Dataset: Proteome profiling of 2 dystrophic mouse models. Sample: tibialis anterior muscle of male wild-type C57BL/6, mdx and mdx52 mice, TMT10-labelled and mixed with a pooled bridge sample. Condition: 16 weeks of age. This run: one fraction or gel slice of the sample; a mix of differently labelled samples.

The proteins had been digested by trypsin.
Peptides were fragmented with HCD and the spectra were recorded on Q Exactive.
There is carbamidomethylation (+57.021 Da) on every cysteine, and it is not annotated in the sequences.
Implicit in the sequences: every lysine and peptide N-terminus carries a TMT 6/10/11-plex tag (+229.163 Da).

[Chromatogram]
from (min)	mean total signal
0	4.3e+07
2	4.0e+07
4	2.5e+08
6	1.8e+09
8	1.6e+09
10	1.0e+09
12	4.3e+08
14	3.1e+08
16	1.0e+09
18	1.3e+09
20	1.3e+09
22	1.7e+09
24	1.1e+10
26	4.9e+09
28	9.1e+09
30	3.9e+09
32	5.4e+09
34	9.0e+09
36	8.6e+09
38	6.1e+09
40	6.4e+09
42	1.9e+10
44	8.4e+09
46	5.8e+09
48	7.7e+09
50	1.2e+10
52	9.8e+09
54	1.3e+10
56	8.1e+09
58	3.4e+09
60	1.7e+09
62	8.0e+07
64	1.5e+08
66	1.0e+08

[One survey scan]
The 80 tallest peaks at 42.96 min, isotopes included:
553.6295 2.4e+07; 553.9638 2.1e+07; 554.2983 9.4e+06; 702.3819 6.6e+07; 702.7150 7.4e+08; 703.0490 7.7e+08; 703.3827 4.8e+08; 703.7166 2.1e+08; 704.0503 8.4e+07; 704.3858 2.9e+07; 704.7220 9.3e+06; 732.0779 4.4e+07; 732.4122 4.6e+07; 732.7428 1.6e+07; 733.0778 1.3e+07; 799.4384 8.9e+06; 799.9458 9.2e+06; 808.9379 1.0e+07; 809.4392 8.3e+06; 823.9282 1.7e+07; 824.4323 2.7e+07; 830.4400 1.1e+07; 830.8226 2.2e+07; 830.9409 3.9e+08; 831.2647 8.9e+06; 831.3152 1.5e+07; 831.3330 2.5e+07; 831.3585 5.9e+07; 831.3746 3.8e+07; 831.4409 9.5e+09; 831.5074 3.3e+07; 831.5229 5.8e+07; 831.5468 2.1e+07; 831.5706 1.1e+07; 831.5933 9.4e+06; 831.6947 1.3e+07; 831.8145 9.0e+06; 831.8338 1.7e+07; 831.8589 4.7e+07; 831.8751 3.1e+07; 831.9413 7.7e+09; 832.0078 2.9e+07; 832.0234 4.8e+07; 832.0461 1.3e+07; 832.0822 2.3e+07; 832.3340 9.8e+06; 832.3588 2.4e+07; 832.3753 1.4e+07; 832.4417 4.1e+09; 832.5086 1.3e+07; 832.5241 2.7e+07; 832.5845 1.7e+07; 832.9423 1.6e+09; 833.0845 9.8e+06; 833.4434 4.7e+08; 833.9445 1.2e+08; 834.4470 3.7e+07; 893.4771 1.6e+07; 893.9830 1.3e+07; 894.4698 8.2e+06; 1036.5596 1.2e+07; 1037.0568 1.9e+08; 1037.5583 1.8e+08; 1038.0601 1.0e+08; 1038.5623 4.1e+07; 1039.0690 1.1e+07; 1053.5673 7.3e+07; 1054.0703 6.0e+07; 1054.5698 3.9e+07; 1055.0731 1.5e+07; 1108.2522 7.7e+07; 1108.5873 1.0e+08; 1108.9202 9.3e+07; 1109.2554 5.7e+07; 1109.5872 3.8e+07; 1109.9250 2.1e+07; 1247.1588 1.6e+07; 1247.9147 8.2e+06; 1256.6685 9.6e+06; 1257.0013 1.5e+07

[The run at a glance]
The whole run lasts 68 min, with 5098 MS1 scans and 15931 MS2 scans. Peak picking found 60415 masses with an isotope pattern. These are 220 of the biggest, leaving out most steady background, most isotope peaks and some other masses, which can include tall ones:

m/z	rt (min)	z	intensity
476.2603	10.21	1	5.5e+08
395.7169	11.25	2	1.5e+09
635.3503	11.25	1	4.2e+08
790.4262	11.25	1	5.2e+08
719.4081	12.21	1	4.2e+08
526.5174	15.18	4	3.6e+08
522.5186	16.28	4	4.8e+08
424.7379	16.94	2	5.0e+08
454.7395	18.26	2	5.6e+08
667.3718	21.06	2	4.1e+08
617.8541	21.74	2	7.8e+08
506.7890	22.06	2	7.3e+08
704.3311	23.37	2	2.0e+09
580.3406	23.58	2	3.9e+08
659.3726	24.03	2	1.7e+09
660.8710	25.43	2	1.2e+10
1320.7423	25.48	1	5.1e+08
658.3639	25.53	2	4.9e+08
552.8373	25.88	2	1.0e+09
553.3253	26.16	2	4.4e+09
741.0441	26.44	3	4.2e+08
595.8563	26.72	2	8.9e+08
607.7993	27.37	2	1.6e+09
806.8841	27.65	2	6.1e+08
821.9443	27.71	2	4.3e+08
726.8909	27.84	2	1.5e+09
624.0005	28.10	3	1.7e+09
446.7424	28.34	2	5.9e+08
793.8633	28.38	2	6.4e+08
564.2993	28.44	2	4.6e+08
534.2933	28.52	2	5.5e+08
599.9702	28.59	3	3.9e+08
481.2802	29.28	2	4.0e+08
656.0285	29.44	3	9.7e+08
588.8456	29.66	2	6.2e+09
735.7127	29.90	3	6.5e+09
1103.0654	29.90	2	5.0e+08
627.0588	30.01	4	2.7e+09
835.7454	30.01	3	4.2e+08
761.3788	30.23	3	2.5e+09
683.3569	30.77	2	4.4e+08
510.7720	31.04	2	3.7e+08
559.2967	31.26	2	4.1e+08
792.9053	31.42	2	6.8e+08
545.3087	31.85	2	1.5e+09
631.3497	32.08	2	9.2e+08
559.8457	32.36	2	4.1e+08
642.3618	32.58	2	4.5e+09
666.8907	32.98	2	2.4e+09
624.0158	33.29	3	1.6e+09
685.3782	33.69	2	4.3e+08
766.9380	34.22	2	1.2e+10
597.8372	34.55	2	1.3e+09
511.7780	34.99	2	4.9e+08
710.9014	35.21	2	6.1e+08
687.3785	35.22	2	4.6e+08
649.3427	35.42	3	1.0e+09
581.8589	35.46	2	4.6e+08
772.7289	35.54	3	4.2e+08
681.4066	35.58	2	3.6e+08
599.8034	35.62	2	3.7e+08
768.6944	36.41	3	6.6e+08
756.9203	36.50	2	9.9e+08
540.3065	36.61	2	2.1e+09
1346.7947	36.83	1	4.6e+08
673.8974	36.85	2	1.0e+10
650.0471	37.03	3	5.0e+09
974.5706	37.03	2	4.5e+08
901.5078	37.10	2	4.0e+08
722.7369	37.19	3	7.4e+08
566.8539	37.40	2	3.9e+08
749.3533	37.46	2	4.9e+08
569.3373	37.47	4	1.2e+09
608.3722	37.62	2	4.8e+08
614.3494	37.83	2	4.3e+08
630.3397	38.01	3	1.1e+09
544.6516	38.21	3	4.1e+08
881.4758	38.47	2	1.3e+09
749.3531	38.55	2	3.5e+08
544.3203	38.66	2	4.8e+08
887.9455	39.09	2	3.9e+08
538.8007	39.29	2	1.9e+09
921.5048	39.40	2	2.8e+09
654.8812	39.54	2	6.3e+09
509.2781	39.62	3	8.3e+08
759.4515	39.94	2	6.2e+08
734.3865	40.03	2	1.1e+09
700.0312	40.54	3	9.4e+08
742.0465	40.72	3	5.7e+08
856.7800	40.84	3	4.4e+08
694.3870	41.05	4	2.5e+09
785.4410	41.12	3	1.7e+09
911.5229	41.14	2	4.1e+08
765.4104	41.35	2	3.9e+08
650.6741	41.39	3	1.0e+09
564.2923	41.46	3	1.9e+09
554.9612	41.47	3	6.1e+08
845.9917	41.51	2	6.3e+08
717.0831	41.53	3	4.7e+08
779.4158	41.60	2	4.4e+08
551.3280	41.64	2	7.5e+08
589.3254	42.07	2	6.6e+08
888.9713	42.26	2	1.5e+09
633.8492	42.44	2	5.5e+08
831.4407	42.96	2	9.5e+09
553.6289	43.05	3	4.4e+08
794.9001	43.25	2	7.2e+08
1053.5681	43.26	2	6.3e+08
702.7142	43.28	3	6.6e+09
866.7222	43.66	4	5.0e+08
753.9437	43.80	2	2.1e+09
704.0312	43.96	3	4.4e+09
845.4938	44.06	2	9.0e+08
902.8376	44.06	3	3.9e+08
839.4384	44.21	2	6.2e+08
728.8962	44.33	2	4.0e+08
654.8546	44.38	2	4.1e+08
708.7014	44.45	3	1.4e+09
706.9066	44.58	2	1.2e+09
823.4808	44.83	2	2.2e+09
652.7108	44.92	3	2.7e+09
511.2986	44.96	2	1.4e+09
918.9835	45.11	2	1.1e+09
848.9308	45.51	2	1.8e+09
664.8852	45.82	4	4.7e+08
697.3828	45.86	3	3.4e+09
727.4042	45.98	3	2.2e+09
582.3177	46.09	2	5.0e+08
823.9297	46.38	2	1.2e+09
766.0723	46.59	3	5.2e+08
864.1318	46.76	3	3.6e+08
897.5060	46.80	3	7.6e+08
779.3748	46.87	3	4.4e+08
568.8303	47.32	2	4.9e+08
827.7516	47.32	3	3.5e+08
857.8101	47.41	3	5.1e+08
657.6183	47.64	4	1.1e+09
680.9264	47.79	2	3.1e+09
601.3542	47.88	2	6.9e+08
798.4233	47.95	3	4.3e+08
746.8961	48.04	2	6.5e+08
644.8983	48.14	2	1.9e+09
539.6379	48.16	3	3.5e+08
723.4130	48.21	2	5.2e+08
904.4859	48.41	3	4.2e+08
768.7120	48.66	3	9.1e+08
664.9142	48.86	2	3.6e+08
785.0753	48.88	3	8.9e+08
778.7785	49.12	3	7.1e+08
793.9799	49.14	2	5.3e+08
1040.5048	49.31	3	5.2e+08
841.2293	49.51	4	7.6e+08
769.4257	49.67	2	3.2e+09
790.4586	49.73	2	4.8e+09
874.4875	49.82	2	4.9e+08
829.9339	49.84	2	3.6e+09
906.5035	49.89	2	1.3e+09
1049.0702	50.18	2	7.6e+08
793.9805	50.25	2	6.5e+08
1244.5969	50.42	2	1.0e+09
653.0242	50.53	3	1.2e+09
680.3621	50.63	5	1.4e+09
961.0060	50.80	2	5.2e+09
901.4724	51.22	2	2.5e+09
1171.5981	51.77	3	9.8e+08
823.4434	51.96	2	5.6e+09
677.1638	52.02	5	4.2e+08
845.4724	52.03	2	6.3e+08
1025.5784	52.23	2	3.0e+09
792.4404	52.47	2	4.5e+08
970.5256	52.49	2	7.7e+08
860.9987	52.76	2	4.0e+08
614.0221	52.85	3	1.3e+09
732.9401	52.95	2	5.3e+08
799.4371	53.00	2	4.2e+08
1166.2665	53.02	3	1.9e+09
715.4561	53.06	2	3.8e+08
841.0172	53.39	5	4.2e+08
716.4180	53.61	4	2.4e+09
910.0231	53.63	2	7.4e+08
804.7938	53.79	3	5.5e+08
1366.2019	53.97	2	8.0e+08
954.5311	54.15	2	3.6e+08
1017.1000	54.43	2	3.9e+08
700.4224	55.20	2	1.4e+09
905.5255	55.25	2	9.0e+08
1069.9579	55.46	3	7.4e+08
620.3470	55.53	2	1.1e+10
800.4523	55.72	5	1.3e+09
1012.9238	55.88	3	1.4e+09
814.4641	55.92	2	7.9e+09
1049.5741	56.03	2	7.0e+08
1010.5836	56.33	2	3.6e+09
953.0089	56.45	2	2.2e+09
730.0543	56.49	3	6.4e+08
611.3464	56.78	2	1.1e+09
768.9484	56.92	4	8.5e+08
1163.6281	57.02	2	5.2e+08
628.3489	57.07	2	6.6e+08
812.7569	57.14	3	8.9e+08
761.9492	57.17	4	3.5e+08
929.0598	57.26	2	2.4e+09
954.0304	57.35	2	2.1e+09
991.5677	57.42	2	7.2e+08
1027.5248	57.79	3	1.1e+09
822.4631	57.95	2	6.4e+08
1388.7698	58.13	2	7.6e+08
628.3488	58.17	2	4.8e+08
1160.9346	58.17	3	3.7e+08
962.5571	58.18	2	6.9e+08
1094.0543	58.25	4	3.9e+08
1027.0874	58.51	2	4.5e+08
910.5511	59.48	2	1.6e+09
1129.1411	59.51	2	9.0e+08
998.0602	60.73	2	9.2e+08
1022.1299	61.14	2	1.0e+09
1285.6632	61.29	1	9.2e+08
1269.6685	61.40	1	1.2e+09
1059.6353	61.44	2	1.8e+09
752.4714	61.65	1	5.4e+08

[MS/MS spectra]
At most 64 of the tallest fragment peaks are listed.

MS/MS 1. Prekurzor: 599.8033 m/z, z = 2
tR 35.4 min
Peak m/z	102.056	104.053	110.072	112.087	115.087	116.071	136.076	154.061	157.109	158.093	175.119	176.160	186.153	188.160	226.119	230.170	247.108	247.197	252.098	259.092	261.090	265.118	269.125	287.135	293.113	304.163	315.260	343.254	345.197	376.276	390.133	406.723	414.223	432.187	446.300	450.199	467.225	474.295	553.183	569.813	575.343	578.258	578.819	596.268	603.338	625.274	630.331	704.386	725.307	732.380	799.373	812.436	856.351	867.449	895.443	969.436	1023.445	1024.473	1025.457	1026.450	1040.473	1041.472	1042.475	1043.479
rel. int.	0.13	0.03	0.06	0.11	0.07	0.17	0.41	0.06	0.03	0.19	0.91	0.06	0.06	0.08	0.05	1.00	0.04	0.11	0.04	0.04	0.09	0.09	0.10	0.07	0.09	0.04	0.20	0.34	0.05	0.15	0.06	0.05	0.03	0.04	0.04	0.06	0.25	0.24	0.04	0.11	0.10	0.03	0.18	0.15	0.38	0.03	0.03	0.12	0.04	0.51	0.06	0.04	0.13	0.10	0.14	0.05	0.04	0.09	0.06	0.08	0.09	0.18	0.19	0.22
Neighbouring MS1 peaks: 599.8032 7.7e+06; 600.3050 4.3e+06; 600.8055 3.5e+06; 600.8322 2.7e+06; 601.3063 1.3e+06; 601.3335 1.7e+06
Candidates, best first:
- LMEEYER (prob. 0.99)
Source protein: Alpha-actinin-2 (Actn2, Q9JI91)
Identified fragments: 102.056 immonium E | 104.053 immonium M | 112.087 immonium R-NH3 | 136.076 immonium Y | 157.109 y1-H2O | 158.093 y1-NH3 | 175.119 y1 | 230.170 tag ion | 259.092 internal EE | 261.090 internal ME | 265.118 internal EY-CO | 287.135 y2-NH3 | 293.113 internal EY | 304.163 y2 | 315.260 a1 | 343.254 b1 | 390.133 internal MEE | 446.300 a2 | 450.199 y3-NH3 | 467.225 y3 | 474.295 b2 | 575.343 a3 | 578.258 y4-H2O | 596.268 y4 | 603.338 b3 | 704.386 a4 | 725.307 y5 | 732.380 b4 | 856.351 y6 | 867.449 a5 | 895.443 b5

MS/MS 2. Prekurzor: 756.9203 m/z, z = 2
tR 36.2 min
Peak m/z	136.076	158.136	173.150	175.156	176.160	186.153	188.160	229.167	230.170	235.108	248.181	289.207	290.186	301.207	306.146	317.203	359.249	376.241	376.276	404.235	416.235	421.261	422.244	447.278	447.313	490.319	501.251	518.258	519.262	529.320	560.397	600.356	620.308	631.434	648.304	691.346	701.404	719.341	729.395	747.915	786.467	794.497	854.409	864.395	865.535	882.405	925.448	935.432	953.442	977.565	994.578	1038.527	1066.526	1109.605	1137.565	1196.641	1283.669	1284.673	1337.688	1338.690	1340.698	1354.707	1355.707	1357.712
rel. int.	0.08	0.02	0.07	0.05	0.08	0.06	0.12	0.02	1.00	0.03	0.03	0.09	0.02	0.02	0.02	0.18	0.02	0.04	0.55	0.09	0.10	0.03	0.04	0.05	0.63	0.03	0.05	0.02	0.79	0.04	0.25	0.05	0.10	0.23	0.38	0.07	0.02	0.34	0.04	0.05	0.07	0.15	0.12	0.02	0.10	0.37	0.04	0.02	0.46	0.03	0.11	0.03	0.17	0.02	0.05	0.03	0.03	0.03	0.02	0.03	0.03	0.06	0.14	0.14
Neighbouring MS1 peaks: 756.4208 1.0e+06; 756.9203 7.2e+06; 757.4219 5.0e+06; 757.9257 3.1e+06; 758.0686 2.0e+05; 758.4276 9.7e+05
Candidates, best first:
- SSDEAYAIAK (prob. 0.99)
Source protein: Succinate--CoA ligase [ADP-forming] subunit beta, mitochondrial (Sucla2, Q9Z2I9)
Identified fragments: 136.076 immonium Y | 230.170 tag ion | 235.108 internal AY | 289.207 a1 | 306.146 internal AYA | 317.203 b1 | 359.249 y1-NH3 | 376.241 a2 | 376.276 y1 | 404.235 b2 | 447.313 y2 | 501.251 b3-H2O | 519.262 b3 | 560.397 y3 | 620.308 a4 | 631.434 y4 | 648.304 b4 | 691.346 a5 | 719.341 b5 | 747.915 p-H2O²⁺ | 794.497 y5 | 854.409 a6 | 864.395 b6-H2O | 865.535 y6 | 882.405 b6 | 925.448 a7 | 935.432 b7-H2O | 953.442 b7 | 994.578 y7 | 1038.527 a8 | 1066.526 b8 | 1109.605 y8 | 1137.565 b9 | 1196.641 y9

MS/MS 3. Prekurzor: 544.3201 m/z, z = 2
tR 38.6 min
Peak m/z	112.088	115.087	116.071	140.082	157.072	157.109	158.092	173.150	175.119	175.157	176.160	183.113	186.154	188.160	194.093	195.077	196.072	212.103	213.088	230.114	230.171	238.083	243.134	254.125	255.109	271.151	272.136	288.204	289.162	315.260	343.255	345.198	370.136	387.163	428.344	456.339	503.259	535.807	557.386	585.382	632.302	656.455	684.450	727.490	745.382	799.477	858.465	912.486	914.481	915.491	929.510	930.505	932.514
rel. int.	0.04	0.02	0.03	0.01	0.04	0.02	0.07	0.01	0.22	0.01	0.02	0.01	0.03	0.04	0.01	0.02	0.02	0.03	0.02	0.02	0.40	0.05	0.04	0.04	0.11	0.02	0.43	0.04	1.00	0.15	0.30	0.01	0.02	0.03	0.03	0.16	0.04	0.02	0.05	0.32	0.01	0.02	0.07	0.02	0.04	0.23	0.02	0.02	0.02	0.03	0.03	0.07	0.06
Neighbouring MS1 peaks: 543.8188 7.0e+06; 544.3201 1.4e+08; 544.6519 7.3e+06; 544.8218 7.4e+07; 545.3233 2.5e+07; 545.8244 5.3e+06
Candidates, best first:
- LLEVDNR (prob. 0.99)
Source protein: Cytochrome c oxidase subunit 2 (Mtco2, P00405)
Identified fragments: 112.088 immonium R-NH3 | 157.109 y1-H2O | 158.092 y1-NH3 | 175.119 y1 | 230.171 tag ion | 243.134 internal LE | 271.151 y2-H2O | 272.136 y2-NH3 | 289.162 y2 | 315.260 a1 | 343.255 b1 | 387.163 y3-NH3 | 428.344 a2 | 456.339 b2 | 503.259 y4 | 535.807 p-NH3²⁺ | 557.386 a3 | 585.382 b3 | 632.302 y5 | 656.455 a4 | 684.450 b4 | 745.382 y6 | 799.477 b5

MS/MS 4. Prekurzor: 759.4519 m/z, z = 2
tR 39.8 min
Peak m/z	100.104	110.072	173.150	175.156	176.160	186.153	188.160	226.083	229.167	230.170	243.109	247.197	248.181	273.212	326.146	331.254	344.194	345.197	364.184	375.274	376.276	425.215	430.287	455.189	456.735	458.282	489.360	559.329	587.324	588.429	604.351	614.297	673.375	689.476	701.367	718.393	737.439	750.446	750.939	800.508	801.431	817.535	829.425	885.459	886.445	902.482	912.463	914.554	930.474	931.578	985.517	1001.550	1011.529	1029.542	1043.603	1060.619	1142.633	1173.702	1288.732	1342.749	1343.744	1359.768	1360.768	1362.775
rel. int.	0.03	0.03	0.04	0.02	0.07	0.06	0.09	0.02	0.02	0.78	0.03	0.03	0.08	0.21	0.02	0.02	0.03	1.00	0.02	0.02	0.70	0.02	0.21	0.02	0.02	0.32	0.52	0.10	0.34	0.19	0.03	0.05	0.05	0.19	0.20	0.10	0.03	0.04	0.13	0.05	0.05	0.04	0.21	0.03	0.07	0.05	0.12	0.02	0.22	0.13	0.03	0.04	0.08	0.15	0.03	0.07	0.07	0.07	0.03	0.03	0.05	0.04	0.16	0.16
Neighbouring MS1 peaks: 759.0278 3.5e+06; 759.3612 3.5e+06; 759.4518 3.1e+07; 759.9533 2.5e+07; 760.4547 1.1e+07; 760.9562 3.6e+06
Candidates, best first:
- DIENQTVLK (prob. 0.99)
Source protein: Titin (Ttn, A2ASS6)
Identified fragments: 230.170 tag ion | 243.109 internal NQ | 345.197 b1 | 376.276 y1 | 430.287 a2 | 458.282 b2 | 489.360 y2 | 559.329 a3 | 587.324 b3 | 588.429 y3 | 673.375 a4 | 689.476 y4 | 701.367 b4 | 750.446 p-H2O²⁺ | 750.939 p-NH3²⁺ | 800.508 y5-NH3 | 801.431 a5 | 817.535 y5 | 829.425 b5 | 902.482 a6 | 912.463 b6-H2O | 914.554 y6-NH3 | 930.474 b6 | 931.578 y6 | 1001.550 a7 | 1011.529 b7-H2O | 1029.542 b7 | 1043.603 y7-NH3 | 1060.619 y7 | 1142.633 b8 | 1173.702 y8

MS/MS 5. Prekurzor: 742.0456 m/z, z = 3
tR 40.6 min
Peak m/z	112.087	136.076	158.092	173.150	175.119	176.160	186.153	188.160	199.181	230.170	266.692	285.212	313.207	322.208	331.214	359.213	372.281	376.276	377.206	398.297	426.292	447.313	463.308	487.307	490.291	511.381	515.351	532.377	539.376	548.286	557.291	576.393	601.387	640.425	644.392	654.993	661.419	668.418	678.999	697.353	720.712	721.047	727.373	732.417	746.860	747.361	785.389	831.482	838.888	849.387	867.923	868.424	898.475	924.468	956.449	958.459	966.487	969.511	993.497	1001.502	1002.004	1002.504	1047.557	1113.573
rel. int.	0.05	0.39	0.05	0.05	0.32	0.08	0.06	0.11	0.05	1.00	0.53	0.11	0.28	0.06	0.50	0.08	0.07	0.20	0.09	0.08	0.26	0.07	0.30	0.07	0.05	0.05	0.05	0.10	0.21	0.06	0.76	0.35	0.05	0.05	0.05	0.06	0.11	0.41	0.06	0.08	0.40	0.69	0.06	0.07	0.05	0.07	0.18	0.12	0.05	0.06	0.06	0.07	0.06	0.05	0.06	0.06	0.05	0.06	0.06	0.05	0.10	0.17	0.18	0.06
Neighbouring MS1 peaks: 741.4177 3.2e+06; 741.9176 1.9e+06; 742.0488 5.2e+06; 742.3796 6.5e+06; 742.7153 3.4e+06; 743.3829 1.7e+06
Candidates, best first:
- M[Oxidation]LLEYTDSSYDEKR (prob. 0.99)
Source protein: Glutathione S-transferase Mu 1 (Gstm1, P10649)
Identified fragments: 112.087 immonium R-NH3 | 136.076 immonium Y | 158.092 y1-NH3 | 175.119 y1 | 230.170 tag ion | 266.692 y2²⁺ | 322.208 y3-H2O²⁺ | 331.214 y3²⁺ | 377.206 b1 | 426.292 b2-CH4SO | 490.291 b2 | 515.351 y2-NH3 | 532.377 y2 | 539.376 b3-CH4SO | 548.286 y7-H2O²⁺ | 557.291 y7²⁺ | 644.392 y3-NH3 | 661.419 y3 | 668.418 b4-CH4SO | 720.712 p-CH4SO³⁺ | 721.047 p-CH4SO³⁺+i | 732.417 b4 | 746.860 y10²⁺ | 747.361 y10²⁺+i | 831.482 b5-CH4SO | 867.923 y12²⁺ | 868.424 y12²⁺+i | 924.468 y13²⁺ | 1047.557 b7-CH4SO | 1113.573 y7

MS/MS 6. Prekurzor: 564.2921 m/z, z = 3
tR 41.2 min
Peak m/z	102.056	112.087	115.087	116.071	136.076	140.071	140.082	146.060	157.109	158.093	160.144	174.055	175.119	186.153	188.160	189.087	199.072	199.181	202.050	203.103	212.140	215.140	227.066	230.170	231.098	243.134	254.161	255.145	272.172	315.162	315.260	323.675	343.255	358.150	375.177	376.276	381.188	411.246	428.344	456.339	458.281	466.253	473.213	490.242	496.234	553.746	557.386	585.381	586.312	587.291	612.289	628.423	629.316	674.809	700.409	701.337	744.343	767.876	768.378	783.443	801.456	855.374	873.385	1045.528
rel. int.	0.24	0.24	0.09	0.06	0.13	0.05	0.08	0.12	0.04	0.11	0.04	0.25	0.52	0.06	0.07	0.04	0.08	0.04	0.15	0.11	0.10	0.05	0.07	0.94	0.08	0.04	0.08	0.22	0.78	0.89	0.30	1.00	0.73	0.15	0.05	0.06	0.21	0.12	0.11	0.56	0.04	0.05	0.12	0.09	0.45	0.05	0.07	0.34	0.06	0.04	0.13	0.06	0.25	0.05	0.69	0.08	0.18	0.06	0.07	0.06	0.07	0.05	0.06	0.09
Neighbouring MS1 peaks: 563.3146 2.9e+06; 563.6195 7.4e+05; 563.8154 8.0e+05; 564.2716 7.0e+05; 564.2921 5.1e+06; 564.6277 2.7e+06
Candidates, best first:
- LIEDTEDW[Dioxidation]RPR (prob. 0.90)
Source protein: PDZ and LIM domain protein 5 (Pdlim5, Q8CI51)
Identified fragments: 102.056 immonium E | 112.087 immonium R-NH3 | 157.109 y1-H2O | 158.093 y1-NH3 | 175.119 y1 | 203.103 internal TE-CO | 215.140 internal IE-CO | 230.170 tag ion | 231.098 internal TE | 243.134 internal IE | 254.161 y2-H2O | 255.145 y2-NH3 | 272.172 y2 | 315.162 y4-NH3²⁺ | 315.260 a1 | 323.675 y4²⁺ | 343.255 b1 | 375.177 internal W[Dioxidation]R | 381.188 y5²⁺ | 411.246 y3-NH3 | 428.344 a2 | 456.339 b2 | 496.234 y7²⁺ | 553.746 y8²⁺ | 557.386 a3 | 585.381 b3 | 629.316 y4-NH3 | 674.809 y10²⁺ | 700.409 b4 | 744.343 y5-NH3 | 783.443 b5-H2O | 801.456 b5 | 873.385 y6-NH3 | 1045.528 b7

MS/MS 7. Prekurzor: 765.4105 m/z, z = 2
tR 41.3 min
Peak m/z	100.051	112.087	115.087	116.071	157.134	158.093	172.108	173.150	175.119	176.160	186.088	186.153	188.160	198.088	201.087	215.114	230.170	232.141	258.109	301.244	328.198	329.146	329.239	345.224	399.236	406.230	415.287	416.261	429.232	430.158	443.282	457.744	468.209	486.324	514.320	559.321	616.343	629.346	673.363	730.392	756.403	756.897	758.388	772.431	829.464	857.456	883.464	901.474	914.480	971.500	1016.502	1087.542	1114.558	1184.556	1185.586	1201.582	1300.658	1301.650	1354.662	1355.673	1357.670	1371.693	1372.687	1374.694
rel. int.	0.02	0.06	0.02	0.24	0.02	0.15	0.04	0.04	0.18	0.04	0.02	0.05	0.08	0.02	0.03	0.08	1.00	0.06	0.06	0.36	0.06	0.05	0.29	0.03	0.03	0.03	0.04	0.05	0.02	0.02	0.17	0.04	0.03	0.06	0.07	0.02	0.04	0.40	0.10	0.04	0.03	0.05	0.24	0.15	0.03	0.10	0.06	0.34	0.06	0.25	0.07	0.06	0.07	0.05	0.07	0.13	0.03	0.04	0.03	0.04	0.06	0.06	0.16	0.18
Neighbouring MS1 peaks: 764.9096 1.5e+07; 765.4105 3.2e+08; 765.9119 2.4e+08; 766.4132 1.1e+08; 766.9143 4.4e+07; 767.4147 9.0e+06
Candidates, best first:
- VNADEVGGE[Methyl]ALGR (prob. 0.90)
Source protein: a variant or close relative of Hemoglobin subunit beta-1 (Hbb-b1, P02088)
Identified fragments: 112.087 immonium R-NH3 | 158.093 y1-NH3 | 175.119 y1 | 186.088 internal NA | 201.087 internal GE[Methyl] | 215.114 y2-NH3 | 230.170 tag ion | 232.141 y2 | 258.109 internal GGE[Methyl] | 301.244 a1 | 328.198 y3-NH3 | 329.146 internal GGE[Methyl]A | 329.239 b1 | 345.224 y3 | 399.236 y4-NH3 | 415.287 a2 | 416.261 y4 | 430.158 internal NADE | 443.282 b2 | 486.324 a3 | 514.320 b3 | 559.321 y5 | 616.343 y6 | 629.346 b4 | 673.363 y7 | 730.392 a5 | 756.403 p-H2O²⁺ | 756.897 p-NH3²⁺ | 758.388 b5 | 772.431 y8 | 829.464 a6 | 857.456 b6 | 883.464 y9-H2O | 901.474 y9 | 914.480 b7 | 971.500 b8 | 1016.502 y10 | 1087.542 y11 | 1114.558 b9 | 1184.556 y12-NH3 | 1185.586 b10 | 1201.582 y12

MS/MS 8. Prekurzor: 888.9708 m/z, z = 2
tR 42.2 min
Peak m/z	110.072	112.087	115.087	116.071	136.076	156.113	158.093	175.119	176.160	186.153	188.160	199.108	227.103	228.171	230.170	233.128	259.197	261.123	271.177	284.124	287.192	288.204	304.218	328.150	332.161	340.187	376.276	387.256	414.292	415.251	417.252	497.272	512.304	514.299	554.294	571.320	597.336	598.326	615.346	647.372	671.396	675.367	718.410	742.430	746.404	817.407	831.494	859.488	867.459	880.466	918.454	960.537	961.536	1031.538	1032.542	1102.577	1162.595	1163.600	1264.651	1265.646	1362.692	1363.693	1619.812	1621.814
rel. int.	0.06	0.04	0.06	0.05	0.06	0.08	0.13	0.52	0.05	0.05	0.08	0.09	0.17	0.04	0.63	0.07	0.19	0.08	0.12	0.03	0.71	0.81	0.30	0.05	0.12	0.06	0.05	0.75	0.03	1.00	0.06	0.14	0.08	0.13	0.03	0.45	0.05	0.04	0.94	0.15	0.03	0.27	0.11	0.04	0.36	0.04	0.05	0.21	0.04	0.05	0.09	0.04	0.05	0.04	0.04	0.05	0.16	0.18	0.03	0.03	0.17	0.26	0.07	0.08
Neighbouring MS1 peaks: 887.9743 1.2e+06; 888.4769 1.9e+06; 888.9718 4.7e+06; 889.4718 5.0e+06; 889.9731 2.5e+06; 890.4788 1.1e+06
Candidates, best first:
- GQPYAITSDTPELR (prob. 0.99)
Source protein: Nebulin (Neb, A0A571BF58)
Identified fragments: 112.087 immonium R-NH3 | 136.076 immonium Y | 158.093 y1-NH3 | 175.119 y1 | 199.108 internal TP | 227.103 internal PE | 230.170 tag ion | 233.128 internal PY-CO | 259.197 a1 | 261.123 internal PY | 271.177 y2-NH3 | 287.192 b1 | 288.204 y2 | 328.150 internal TPE | 332.161 internal PYA | 340.187 internal PEL | 387.256 a2 | 415.251 b2 | 497.272 y4-NH3 | 512.304 b3 | 514.299 y4 | 597.336 y5-H2O | 598.326 y5-NH3 | 615.346 y5 | 647.372 a4 | 675.367 b4 | 718.410 a5 | 746.404 b5 | 817.407 y7 | 831.494 a6 | 859.488 b6 | 880.466 p-NH3²⁺ | 918.454 y8 | 960.537 b7 | 1031.538 y9 | 1032.542 y9+i | 1102.577 y10 | 1162.595 b9 | 1163.600 b9+i | 1265.646 y11 | 1362.692 y12 | 1363.693 y12+i

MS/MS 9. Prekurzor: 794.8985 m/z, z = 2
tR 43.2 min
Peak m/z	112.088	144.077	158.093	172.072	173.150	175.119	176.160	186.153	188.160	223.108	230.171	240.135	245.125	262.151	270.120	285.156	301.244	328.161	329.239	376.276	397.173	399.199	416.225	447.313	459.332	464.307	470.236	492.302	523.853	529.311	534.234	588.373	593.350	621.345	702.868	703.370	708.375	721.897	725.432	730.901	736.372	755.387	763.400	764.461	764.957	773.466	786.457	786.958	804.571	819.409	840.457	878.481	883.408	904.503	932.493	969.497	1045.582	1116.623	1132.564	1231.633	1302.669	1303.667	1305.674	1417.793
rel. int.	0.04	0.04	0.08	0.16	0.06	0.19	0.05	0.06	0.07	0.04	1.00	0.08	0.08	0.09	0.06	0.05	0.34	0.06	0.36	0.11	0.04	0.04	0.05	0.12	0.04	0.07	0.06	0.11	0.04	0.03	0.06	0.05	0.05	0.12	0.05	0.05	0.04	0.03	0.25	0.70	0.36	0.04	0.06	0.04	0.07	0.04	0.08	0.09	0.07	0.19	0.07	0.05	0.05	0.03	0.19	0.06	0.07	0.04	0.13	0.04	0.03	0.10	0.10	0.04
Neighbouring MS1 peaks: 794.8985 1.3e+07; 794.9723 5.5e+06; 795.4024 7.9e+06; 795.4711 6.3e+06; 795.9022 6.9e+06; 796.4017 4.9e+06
Candidates, best first:
- VYEDM[Oxidation]ILAM[Oxidation]SR (prob. 0.99)
Source protein: Myomesin 2 (Myom2, Q14BI5)
Identified fragments: 112.088 immonium R-NH3 | 158.093 y1-NH3 | 175.119 y1 | 230.171 tag ion | 245.125 y2-NH3 | 262.151 y2 | 301.244 a1 | 329.239 b1 | 416.225 y4-CH4SO | 464.307 a2 | 492.302 b2 | 529.311 y5-CH4SO | 593.350 a3 | 621.345 b3 | 708.375 a4 | 736.372 b4 | 819.409 b5-CH4SO | 883.408 b5 | 932.493 b6-CH4SO | 1045.582 b7-CH4SO

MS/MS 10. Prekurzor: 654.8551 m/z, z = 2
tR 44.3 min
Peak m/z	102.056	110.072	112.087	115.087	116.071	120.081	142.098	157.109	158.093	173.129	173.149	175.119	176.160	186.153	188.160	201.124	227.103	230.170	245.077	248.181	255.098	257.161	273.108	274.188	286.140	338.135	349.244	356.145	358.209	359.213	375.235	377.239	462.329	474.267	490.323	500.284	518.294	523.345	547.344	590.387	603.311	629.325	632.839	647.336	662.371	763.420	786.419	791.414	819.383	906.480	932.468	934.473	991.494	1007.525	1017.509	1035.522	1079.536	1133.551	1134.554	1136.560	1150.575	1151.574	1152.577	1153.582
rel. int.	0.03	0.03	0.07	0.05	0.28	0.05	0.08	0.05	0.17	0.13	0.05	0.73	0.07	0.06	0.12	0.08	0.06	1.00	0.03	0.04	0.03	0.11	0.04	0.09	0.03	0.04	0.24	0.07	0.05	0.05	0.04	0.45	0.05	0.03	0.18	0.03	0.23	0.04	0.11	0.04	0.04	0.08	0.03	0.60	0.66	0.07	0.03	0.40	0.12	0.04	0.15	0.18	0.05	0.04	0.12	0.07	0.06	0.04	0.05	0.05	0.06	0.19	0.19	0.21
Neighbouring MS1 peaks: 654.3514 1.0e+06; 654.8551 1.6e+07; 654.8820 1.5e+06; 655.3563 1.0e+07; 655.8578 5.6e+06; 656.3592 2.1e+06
Candidates, best first:
- FLGDEE[Methyl]TVR (prob. 0.90)
Source protein: Phosphoglycerate mutase 2 (Pgam2, O70250) (or a close relative)
Identified fragments: 102.056 immonium E | 112.087 immonium R-NH3 | 120.081 immonium F | 157.109 y1-H2O | 158.093 y1-NH3 | 173.129 internal TV-CO | 175.119 y1 | 201.124 internal TV | 230.170 tag ion | 245.077 internal DE | 255.098 internal EE[Methyl]-H2O | 257.161 y2-NH3 | 273.108 internal EE[Methyl] | 274.188 y2 | 286.140 internal LGD | 349.244 a1 | 358.209 y3-NH3 | 375.235 y3 | 377.239 b1 | 462.329 a2 | 490.323 b2 | 500.284 y4-H2O | 518.294 y4 | 547.344 b3 | 629.325 y5-H2O | 647.336 y5 | 662.371 b4 | 763.420 a5 | 791.414 b5 | 819.383 y7 | 906.480 a6 | 932.468 y8 | 934.473 b6 | 1007.525 a7 | 1017.509 b7-H2O | 1035.522 b7

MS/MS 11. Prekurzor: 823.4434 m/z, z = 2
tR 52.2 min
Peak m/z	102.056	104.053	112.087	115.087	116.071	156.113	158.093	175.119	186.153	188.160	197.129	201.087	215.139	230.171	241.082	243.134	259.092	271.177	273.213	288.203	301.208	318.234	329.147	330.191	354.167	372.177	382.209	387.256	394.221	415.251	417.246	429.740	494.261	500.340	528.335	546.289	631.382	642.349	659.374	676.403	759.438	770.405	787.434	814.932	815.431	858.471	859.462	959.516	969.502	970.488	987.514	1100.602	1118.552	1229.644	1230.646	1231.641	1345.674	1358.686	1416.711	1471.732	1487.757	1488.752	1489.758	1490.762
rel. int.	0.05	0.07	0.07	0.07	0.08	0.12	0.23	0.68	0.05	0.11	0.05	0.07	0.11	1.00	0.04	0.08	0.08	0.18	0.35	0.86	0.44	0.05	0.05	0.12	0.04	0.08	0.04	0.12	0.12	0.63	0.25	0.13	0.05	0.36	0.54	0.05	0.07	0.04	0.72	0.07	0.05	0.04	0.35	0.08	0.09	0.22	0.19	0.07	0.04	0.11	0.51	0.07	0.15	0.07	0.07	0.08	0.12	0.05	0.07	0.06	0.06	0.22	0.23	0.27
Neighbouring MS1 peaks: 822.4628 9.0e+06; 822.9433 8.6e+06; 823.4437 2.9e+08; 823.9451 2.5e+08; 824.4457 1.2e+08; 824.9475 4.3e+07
Candidates, best first:
- ANLMQAEIEELR (prob. 0.99)
Source protein: Myosin-4 (Myh4, Q5SX39)
Identified fragments: 102.056 immonium E | 104.053 immonium M | 112.087 immonium R-NH3 | 158.093 y1-NH3 | 175.119 y1 | 201.087 internal AE | 215.139 internal EI-CO | 230.171 tag ion | 241.082 internal EE-H2O | 243.134 internal EI | 259.092 internal EE | 271.177 y2-NH3 | 273.213 a1 | 288.203 y2 | 301.208 b1 | 329.147 internal QAE | 354.167 internal EIE-H2O | 372.177 internal EIE | 387.256 a2 | 415.251 b2 | 417.246 y3 | 494.261 y8²⁺ | 500.340 a3 | 528.335 b3 | 546.289 y4 | 631.382 a4 | 642.349 b4-NH3 | 659.374 b4 | 759.438 a5 | 770.405 b5-NH3 | 787.434 b5 | 814.932 p-NH3²⁺ | 815.431 p-NH3²⁺+i | 858.471 b6 | 959.516 a7 | 969.502 b7-H2O | 970.488 b7-NH3 | 987.514 b7 | 1100.602 b8 | 1118.552 y9 | 1229.644 b9 | 1230.646 b9+i | 1231.641 y10 | 1345.674 y11 | 1358.686 b10

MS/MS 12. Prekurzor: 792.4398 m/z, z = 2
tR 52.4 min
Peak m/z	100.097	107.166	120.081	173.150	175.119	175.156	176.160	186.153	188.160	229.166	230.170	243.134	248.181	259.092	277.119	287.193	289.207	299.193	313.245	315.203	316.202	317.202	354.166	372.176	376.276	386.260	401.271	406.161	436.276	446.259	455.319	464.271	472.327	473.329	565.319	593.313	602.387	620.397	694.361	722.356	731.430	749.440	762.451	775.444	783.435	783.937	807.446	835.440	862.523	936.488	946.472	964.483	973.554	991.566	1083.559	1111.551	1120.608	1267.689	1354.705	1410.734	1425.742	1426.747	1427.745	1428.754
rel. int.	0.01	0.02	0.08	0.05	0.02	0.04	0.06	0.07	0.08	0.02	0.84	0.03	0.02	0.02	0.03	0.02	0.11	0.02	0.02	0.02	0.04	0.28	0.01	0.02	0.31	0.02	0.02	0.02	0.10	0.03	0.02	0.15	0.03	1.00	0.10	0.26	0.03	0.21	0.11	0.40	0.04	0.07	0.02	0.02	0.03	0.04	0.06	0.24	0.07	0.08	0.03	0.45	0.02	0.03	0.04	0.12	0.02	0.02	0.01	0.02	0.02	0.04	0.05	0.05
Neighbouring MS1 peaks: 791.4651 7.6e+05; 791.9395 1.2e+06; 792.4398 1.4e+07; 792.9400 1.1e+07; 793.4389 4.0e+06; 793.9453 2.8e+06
Candidates, best first:
- SFEELEFPK (prob. 0.99)
Source protein: Phosphorylase b kinase regulatory subunit beta (Phkb, Q7TSH2)
Identified fragments: 120.081 immonium F | 230.170 tag ion | 243.134 internal EL | 259.092 internal EE | 277.119 internal FE | 289.207 a1 | 317.202 b1 | 354.166 internal EEL-H2O | 372.176 internal EEL | 376.276 y1 | 406.161 internal FEE | 436.276 a2 | 446.259 b2-H2O | 455.319 y2-H2O | 464.271 b2 | 473.329 y2 | 565.319 a3 | 593.313 b3 | 602.387 y3-H2O | 620.397 y3 | 694.361 a4 | 722.356 b4 | 731.430 y4-H2O | 749.440 y4 | 783.435 p-H2O²⁺ | 783.937 p-H2O²⁺+i | 807.446 a5 | 835.440 b5 | 862.523 y5 | 936.488 a6 | 946.472 b6-H2O | 964.483 b6 | 973.554 y6-H2O | 991.566 y6 | 1083.559 a7 | 1111.551 b7 | 1120.608 y7 | 1267.689 y8

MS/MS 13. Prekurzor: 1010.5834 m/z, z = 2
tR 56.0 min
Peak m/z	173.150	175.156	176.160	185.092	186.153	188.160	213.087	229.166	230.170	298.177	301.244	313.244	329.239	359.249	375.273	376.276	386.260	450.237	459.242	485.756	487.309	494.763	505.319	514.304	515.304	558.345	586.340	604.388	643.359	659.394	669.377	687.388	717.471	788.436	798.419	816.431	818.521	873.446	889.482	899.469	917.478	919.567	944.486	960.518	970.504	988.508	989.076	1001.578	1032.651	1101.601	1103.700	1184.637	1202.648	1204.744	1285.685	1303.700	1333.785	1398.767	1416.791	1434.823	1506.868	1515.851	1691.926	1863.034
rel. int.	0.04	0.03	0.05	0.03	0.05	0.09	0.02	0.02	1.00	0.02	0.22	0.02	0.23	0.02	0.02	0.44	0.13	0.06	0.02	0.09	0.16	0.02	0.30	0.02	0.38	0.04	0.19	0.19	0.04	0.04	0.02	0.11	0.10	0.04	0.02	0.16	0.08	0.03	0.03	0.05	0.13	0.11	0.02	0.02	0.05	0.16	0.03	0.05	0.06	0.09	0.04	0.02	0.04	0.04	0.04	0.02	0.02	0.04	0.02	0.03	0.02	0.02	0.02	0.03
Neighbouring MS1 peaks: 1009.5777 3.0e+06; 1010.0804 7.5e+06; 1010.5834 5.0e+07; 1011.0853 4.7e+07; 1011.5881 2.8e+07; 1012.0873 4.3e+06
Candidates, best first:
- VGEATETALTTLVEK (prob. 0.99)
Source protein: Sarcoplasmic/endoplasmic reticulum calcium ATPase 1 (Atp2a1, Q8R429)
Identified fragments: 230.170 tag ion | 301.244 a1 | 329.239 b1 | 359.249 y1-NH3 | 376.276 y1 | 386.260 b2 | 487.309 a3 | 505.319 y2 | 515.304 b3 | 558.345 a4 | 586.340 b4 | 604.388 y3 | 659.394 a5 | 669.377 b5-H2O | 687.388 b5 | 717.471 y4 | 788.436 a6 | 798.419 b6-H2O | 816.431 b6 | 818.521 y5 | 889.482 a7 | 899.469 b7-H2O | 917.478 b7 | 919.567 y6 | 960.518 a8 | 970.504 b8-H2O | 988.508 b8 | 1001.578 p-H2O²⁺ | 1032.651 y7 | 1101.601 b9 | 1184.637 b10-H2O | 1202.648 b10 | 1204.744 y9 | 1285.685 b11-H2O | 1303.700 b11 | 1333.785 y10 | 1398.767 b12-H2O | 1416.791 b12 | 1434.823 y11 | 1515.851 b13 | 1691.926 y14

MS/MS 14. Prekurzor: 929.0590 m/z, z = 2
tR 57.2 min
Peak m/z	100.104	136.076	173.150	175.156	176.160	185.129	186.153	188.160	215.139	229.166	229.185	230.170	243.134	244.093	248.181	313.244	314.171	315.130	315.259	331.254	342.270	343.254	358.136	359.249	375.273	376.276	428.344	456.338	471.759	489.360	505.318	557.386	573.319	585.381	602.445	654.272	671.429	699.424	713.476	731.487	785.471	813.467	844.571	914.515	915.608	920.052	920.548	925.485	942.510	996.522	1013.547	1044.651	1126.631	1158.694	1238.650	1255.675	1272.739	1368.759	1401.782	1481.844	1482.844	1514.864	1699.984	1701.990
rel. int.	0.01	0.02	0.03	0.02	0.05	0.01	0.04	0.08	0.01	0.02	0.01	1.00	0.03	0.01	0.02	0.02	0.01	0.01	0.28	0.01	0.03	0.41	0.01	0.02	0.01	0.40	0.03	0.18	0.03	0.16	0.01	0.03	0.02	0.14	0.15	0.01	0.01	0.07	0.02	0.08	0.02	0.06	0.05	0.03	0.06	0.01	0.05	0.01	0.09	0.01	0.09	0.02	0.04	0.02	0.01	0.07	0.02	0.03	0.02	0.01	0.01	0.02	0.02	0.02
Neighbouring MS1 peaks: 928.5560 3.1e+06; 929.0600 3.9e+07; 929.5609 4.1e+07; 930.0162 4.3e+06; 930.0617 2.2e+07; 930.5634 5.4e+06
Candidates, best first:
- ILENNEALELLK (prob. 0.99)
Source protein: Beta-enolase (Eno3, P21550)
Identified fragments: 185.129 internal AL | 215.139 internal LE-CO | 230.170 tag ion | 243.134 internal LE | 244.093 internal EN | 314.171 internal EAL | 315.130 internal NEA | 315.259 a1 | 343.254 b1 | 358.136 internal ENN | 359.249 y1-NH3 | 376.276 y1 | 428.344 a2 | 456.338 b2 | 489.360 y2 | 557.386 a3 | 585.381 b3 | 602.445 y3 | 671.429 a4 | 699.424 b4 | 713.476 y4-H2O | 731.487 y4 | 785.471 a5 | 813.467 b5 | 844.571 y5 | 914.515 a6 | 915.608 y6 | 920.052 p-H2O²⁺ | 920.548 p-NH3²⁺ | 925.485 b6-NH3 | 942.510 b6 | 996.522 b7-NH3 | 1013.547 b7 | 1044.651 y7 | 1126.631 b8 | 1158.694 y8 | 1238.650 b9-NH3 | 1255.675 b9 | 1272.739 y9 | 1368.759 b10 | 1401.782 y10 | 1481.844 b11 | 1482.844 b11+i | 1514.864 y11

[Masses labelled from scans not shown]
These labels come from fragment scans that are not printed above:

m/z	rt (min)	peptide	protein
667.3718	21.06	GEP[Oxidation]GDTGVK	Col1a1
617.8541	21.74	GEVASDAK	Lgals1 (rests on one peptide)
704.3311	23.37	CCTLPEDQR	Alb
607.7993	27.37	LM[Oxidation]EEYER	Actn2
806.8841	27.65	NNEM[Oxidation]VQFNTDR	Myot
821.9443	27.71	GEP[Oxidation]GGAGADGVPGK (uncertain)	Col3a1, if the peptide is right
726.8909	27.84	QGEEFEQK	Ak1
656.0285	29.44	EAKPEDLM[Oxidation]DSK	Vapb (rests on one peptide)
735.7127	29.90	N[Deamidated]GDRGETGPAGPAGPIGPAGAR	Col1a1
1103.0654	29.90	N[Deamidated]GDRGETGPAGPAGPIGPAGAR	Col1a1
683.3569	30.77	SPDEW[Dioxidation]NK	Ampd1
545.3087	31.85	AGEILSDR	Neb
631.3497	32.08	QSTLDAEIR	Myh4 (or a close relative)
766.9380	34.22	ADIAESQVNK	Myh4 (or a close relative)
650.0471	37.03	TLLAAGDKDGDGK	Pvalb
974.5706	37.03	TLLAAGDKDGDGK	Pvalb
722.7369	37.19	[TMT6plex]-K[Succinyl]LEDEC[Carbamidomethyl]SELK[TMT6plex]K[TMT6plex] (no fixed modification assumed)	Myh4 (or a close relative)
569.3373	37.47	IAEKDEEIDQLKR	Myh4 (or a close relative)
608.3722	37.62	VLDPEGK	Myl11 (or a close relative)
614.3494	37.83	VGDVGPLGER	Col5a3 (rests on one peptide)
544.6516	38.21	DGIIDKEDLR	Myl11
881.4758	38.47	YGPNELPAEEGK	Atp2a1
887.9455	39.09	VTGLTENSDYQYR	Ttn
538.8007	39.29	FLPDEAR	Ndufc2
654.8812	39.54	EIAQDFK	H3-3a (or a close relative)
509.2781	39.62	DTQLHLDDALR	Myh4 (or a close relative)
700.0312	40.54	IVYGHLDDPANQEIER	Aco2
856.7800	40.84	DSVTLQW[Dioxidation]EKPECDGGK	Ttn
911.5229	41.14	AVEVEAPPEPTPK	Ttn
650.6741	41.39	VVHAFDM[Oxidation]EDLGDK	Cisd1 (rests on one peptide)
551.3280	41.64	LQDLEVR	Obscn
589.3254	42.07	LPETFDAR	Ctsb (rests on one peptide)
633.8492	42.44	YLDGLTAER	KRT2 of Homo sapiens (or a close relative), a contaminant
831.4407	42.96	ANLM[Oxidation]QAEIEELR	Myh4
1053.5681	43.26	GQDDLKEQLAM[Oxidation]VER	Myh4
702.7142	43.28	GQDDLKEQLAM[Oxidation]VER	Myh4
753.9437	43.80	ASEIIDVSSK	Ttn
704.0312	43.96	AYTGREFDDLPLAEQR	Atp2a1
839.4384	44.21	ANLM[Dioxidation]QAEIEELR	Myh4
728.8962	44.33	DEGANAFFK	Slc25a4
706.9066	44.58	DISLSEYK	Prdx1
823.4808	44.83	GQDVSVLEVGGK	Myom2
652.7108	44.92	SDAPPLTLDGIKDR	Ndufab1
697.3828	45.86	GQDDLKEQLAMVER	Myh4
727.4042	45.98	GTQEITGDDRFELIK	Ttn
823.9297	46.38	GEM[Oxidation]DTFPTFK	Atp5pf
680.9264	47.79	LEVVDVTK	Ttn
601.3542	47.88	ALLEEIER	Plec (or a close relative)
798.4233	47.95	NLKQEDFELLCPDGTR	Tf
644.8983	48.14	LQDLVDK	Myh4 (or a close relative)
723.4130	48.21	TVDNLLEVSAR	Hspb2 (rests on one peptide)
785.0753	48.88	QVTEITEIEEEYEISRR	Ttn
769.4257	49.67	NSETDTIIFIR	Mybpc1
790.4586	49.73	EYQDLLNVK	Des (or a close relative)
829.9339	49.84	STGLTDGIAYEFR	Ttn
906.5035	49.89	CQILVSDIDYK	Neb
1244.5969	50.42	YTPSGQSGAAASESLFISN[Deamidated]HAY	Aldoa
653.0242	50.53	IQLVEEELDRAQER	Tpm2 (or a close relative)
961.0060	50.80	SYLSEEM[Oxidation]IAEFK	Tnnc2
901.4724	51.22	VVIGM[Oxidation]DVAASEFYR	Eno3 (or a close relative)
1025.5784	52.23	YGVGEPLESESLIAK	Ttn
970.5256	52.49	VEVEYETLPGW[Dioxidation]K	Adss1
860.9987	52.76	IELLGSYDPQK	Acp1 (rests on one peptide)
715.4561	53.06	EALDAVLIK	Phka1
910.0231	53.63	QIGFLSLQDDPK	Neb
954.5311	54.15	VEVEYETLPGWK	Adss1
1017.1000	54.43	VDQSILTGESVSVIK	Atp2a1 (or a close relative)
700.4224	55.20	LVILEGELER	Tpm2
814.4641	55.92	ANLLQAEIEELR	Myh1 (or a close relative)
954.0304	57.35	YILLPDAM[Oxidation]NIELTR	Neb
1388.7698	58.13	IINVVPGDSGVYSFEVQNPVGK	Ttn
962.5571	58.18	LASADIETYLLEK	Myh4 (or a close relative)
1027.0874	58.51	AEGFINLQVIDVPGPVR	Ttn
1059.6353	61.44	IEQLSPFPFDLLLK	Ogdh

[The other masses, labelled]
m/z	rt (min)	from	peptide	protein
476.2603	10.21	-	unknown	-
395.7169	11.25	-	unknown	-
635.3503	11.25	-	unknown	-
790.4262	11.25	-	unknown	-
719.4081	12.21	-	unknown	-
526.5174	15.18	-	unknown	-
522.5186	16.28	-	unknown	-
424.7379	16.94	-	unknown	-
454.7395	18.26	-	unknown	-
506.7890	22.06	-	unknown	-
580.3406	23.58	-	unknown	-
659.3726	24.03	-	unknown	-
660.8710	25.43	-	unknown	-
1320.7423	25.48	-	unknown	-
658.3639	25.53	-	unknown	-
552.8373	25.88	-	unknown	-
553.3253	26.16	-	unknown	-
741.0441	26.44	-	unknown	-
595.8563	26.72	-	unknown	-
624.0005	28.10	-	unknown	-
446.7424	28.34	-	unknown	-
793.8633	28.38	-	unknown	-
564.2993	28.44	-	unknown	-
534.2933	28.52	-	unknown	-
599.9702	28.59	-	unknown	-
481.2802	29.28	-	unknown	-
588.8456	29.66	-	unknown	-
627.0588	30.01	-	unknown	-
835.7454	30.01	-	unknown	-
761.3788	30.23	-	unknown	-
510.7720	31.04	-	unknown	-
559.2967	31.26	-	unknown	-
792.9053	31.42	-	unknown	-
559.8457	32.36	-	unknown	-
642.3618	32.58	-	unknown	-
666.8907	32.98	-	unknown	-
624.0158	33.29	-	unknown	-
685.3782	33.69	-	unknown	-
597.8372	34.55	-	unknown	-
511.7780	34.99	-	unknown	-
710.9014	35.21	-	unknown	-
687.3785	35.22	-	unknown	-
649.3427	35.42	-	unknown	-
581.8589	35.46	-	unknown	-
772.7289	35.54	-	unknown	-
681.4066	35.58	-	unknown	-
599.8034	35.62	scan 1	LMEEYER	Actn2
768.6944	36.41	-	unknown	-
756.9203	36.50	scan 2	SSDEAYAIAK	Sucla2
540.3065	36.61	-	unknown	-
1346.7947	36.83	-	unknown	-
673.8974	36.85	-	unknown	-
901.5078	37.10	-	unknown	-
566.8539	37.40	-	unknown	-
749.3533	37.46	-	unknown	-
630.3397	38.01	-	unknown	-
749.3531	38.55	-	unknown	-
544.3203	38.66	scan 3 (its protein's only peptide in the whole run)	LLEVDNR	Mtco2 (rests on one peptide)
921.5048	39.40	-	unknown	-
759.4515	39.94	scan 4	DIENQTVLK	Ttn
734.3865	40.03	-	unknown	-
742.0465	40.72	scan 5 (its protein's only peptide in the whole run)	M[Oxidation]LLEYTDSSYDEKR	Gstm1 (rests on one peptide)
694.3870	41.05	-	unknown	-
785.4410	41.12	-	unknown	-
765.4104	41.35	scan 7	VNADEVGGE[Methyl]ALGR	a variant or close relative of Hbb-b1
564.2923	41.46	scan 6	LIEDTEDW[Dioxidation]RPR	Pdlim5
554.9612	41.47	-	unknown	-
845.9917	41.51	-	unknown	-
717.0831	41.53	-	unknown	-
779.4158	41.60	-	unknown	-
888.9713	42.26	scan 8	GQPYAITSDTPELR	Neb
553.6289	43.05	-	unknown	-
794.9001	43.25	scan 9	VYEDM[Oxidation]ILAM[Oxidation]SR	Myom2
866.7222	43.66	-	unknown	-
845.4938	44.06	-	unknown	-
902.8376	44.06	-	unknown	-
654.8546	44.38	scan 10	FLGDEE[Methyl]TVR	Pgam2 (or a close relative)
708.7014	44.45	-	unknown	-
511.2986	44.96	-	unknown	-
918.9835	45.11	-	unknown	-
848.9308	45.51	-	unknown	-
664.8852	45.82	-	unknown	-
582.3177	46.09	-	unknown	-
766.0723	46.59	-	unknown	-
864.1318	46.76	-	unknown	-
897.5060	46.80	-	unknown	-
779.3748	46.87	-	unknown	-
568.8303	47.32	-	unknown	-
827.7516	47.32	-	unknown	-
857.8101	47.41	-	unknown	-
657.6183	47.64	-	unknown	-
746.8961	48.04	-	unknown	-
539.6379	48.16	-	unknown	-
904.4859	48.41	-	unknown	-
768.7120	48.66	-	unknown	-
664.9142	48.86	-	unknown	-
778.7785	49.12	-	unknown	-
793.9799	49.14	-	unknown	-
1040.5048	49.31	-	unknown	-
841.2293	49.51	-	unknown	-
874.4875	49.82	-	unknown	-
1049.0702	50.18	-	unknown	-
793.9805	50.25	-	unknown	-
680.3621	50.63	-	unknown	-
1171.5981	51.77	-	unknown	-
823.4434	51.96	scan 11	ANLMQAEIEELR	Myh4
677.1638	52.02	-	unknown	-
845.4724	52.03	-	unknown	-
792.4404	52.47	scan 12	SFEELEFPK	Phkb
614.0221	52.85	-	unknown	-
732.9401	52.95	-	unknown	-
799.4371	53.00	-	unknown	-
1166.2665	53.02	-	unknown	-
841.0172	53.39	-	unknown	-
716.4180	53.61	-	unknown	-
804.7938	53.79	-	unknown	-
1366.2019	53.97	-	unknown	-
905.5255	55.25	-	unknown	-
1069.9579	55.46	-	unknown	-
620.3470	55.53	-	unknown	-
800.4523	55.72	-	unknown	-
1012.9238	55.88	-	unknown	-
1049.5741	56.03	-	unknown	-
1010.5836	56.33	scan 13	VGEATETALTTLVEK	Atp2a1
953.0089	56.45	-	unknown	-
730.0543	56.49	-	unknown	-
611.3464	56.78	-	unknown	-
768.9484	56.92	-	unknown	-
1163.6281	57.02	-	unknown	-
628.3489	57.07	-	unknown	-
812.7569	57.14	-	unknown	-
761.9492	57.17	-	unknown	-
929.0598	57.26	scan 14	ILENNEALELLK	Eno3
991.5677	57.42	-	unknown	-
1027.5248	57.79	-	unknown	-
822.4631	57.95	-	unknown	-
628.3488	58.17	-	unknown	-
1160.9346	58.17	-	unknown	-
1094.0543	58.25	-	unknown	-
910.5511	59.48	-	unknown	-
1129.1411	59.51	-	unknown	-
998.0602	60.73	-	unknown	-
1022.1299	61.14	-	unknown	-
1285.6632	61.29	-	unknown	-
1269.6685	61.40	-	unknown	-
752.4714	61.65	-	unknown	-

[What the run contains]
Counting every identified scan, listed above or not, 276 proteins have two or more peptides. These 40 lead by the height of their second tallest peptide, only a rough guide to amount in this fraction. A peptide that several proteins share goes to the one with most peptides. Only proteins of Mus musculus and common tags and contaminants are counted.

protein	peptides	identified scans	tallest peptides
Myosin-4 (Myh4, Q5SX39)	91	229	1.2e+10 9.5e+09 6.6e+09
Sarcoplasmic/endoplasmic reticulum calcium ATPase 1 (Atp2a1, Q8R429)	16	31	4.4e+09 3.6e+09 1.3e+09
Titin (Ttn, A2ASS6)	218	277	3.6e+09 3.1e+09 3.0e+09
Beta-enolase (Eno3, P21550)	10	17	2.5e+09 2.4e+09 2.6e+07
Nebulin (Neb, A0A571BF58)	66	88	3.2e+09 2.1e+09 1.5e+09
Tropomyosin beta chain (Tpm2, P58774)	31	46	1.4e+09 1.2e+09 3.2e+08
Myomesin 2 (Myom2, Q14BI5)	20	30	2.2e+09 7.2e+08 2.3e+08
Myosin-1 (Myh1, Q5SX40)	30	61	7.9e+09 6.5e+08 2.2e+08
Myosin regulatory light chain 11 (Myl11, P97457)	17	31	1.1e+09 4.8e+08 4.1e+08
Collagen alpha-1(I) chain (Col1a1, P11087)	7	21	6.5e+09 4.1e+08 9.1e+06
Myosin-binding protein C, slow-type (Mybpc1, Q6P6L5)	8	14	3.2e+09 3.4e+08 4.2e+07
Actin, aortic smooth muscle (Acta2, P62737) (or a close relative)	10	14	3.3e+08 3.0e+08 1.4e+08
Filamin-C (Flnc, Q8VHX6)	12	18	2.6e+08 2.5e+08 2.4e+07
ADP/ATP translocase 1 (Slc25a4, P48962)	2	3	4.0e+08 2.2e+08
Plectin (Plec, Q9QXS1)	29	30	6.9e+08 2.1e+08 1.2e+08
AMP deaminase 1 (Ampd1, Q3V1D3)	7	16	4.4e+08 2.1e+08 6.7e+07
Creatine kinase M-type (Ckm, P07310)	9	13	2.6e+08 2.1e+08 1.0e+08
ATP synthase peripheral stalk subunit F6, mitochondrial (Atp5pf, P97450)	4	6	1.2e+09 2.1e+08 8.3e+07
Fructose-bisphosphate aldolase A (Aldoa, P05064)	11	14	1.0e+09 2.0e+08 8.0e+07
Triosephosphate isomerase (Tpi1, P17751)	4	7	7.6e+08 1.9e+08 4.7e+06
Phosphorylase b kinase regulatory subunit beta (Phkb, Q7TSH2)	2	4	4.5e+08 1.8e+08
Tropomyosin alpha-1 chain (Tpm1, P58771)	12	17	3.0e+08 1.6e+08 1.5e+08
Collagen alpha-3(VI) chain (Col6a3, E9PWQ3)	8	9	2.2e+08 1.6e+08 1.5e+08
ATP synthase F(1) complex subunit alpha, mitochondrial (Atp5f1a, Q03265)	5	6	2.0e+08 1.5e+08 3.0e+07
Striated muscle-specific serine/threonine-protein kinase (Speg, Q62407)	2	4	1.8e+08 1.4e+08
Desmin (Des, P31001)	14	19	4.8e+09 1.2e+08 8.4e+07
Myosin light chain 1/3, skeletal muscle isoform (Myl1, P05977)	8	18	1.9e+08 1.2e+08 2.6e+07
Malate dehydrogenase, cytoplasmic (Mdh1, P14152)	3	4	1.8e+08 1.2e+08 7.1e+07
Glycogen phosphorylase, muscle form (Pygm, Q9WUB3)	19	19	1.4e+08 1.1e+08 8.9e+07
Albumin (Alb, P07724)	9	10	2.0e+09 1.1e+08 1.4e+07
Annexin A6 (Anxa6, P14824)	7	10	2.3e+08 1.1e+08 7.5e+07
26S proteasome non-ATPase regulatory subunit 12 (Psmd12, Q9D8W5)	2	2	1.3e+08 1.1e+08
Parvalbumin alpha (Pvalb, P32848)	3	13	5.0e+09 9.6e+07 3.1e+07
Troponin T, fast skeletal muscle (Tnnt3, Q9QZ47)	6	10	1.6e+08 9.1e+07 7.0e+07
Troponin C, skeletal muscle (Tnnc2, P20801)	9	23	5.2e+09 7.8e+07 1.8e+07
Alpha-actinin-2 (Actn2, Q9JI91)	13	18	1.6e+09 7.8e+07 3.5e+07
Protein NDRG2 (Ndrg2, Q9QYG0)	2	3	1.4e+08 7.7e+07
Ryanodine receptor 1 (Ryr1, E9PZQ0)	9	14	1.8e+08 7.6e+07 5.7e+07
Peroxiredoxin-1 (Prdx1, P35700)	2	2	1.2e+09 7.6e+07
Pyruvate kinase PKM (Pkm, P52480)	7	10	7.9e+07 7.3e+07 4.9e+07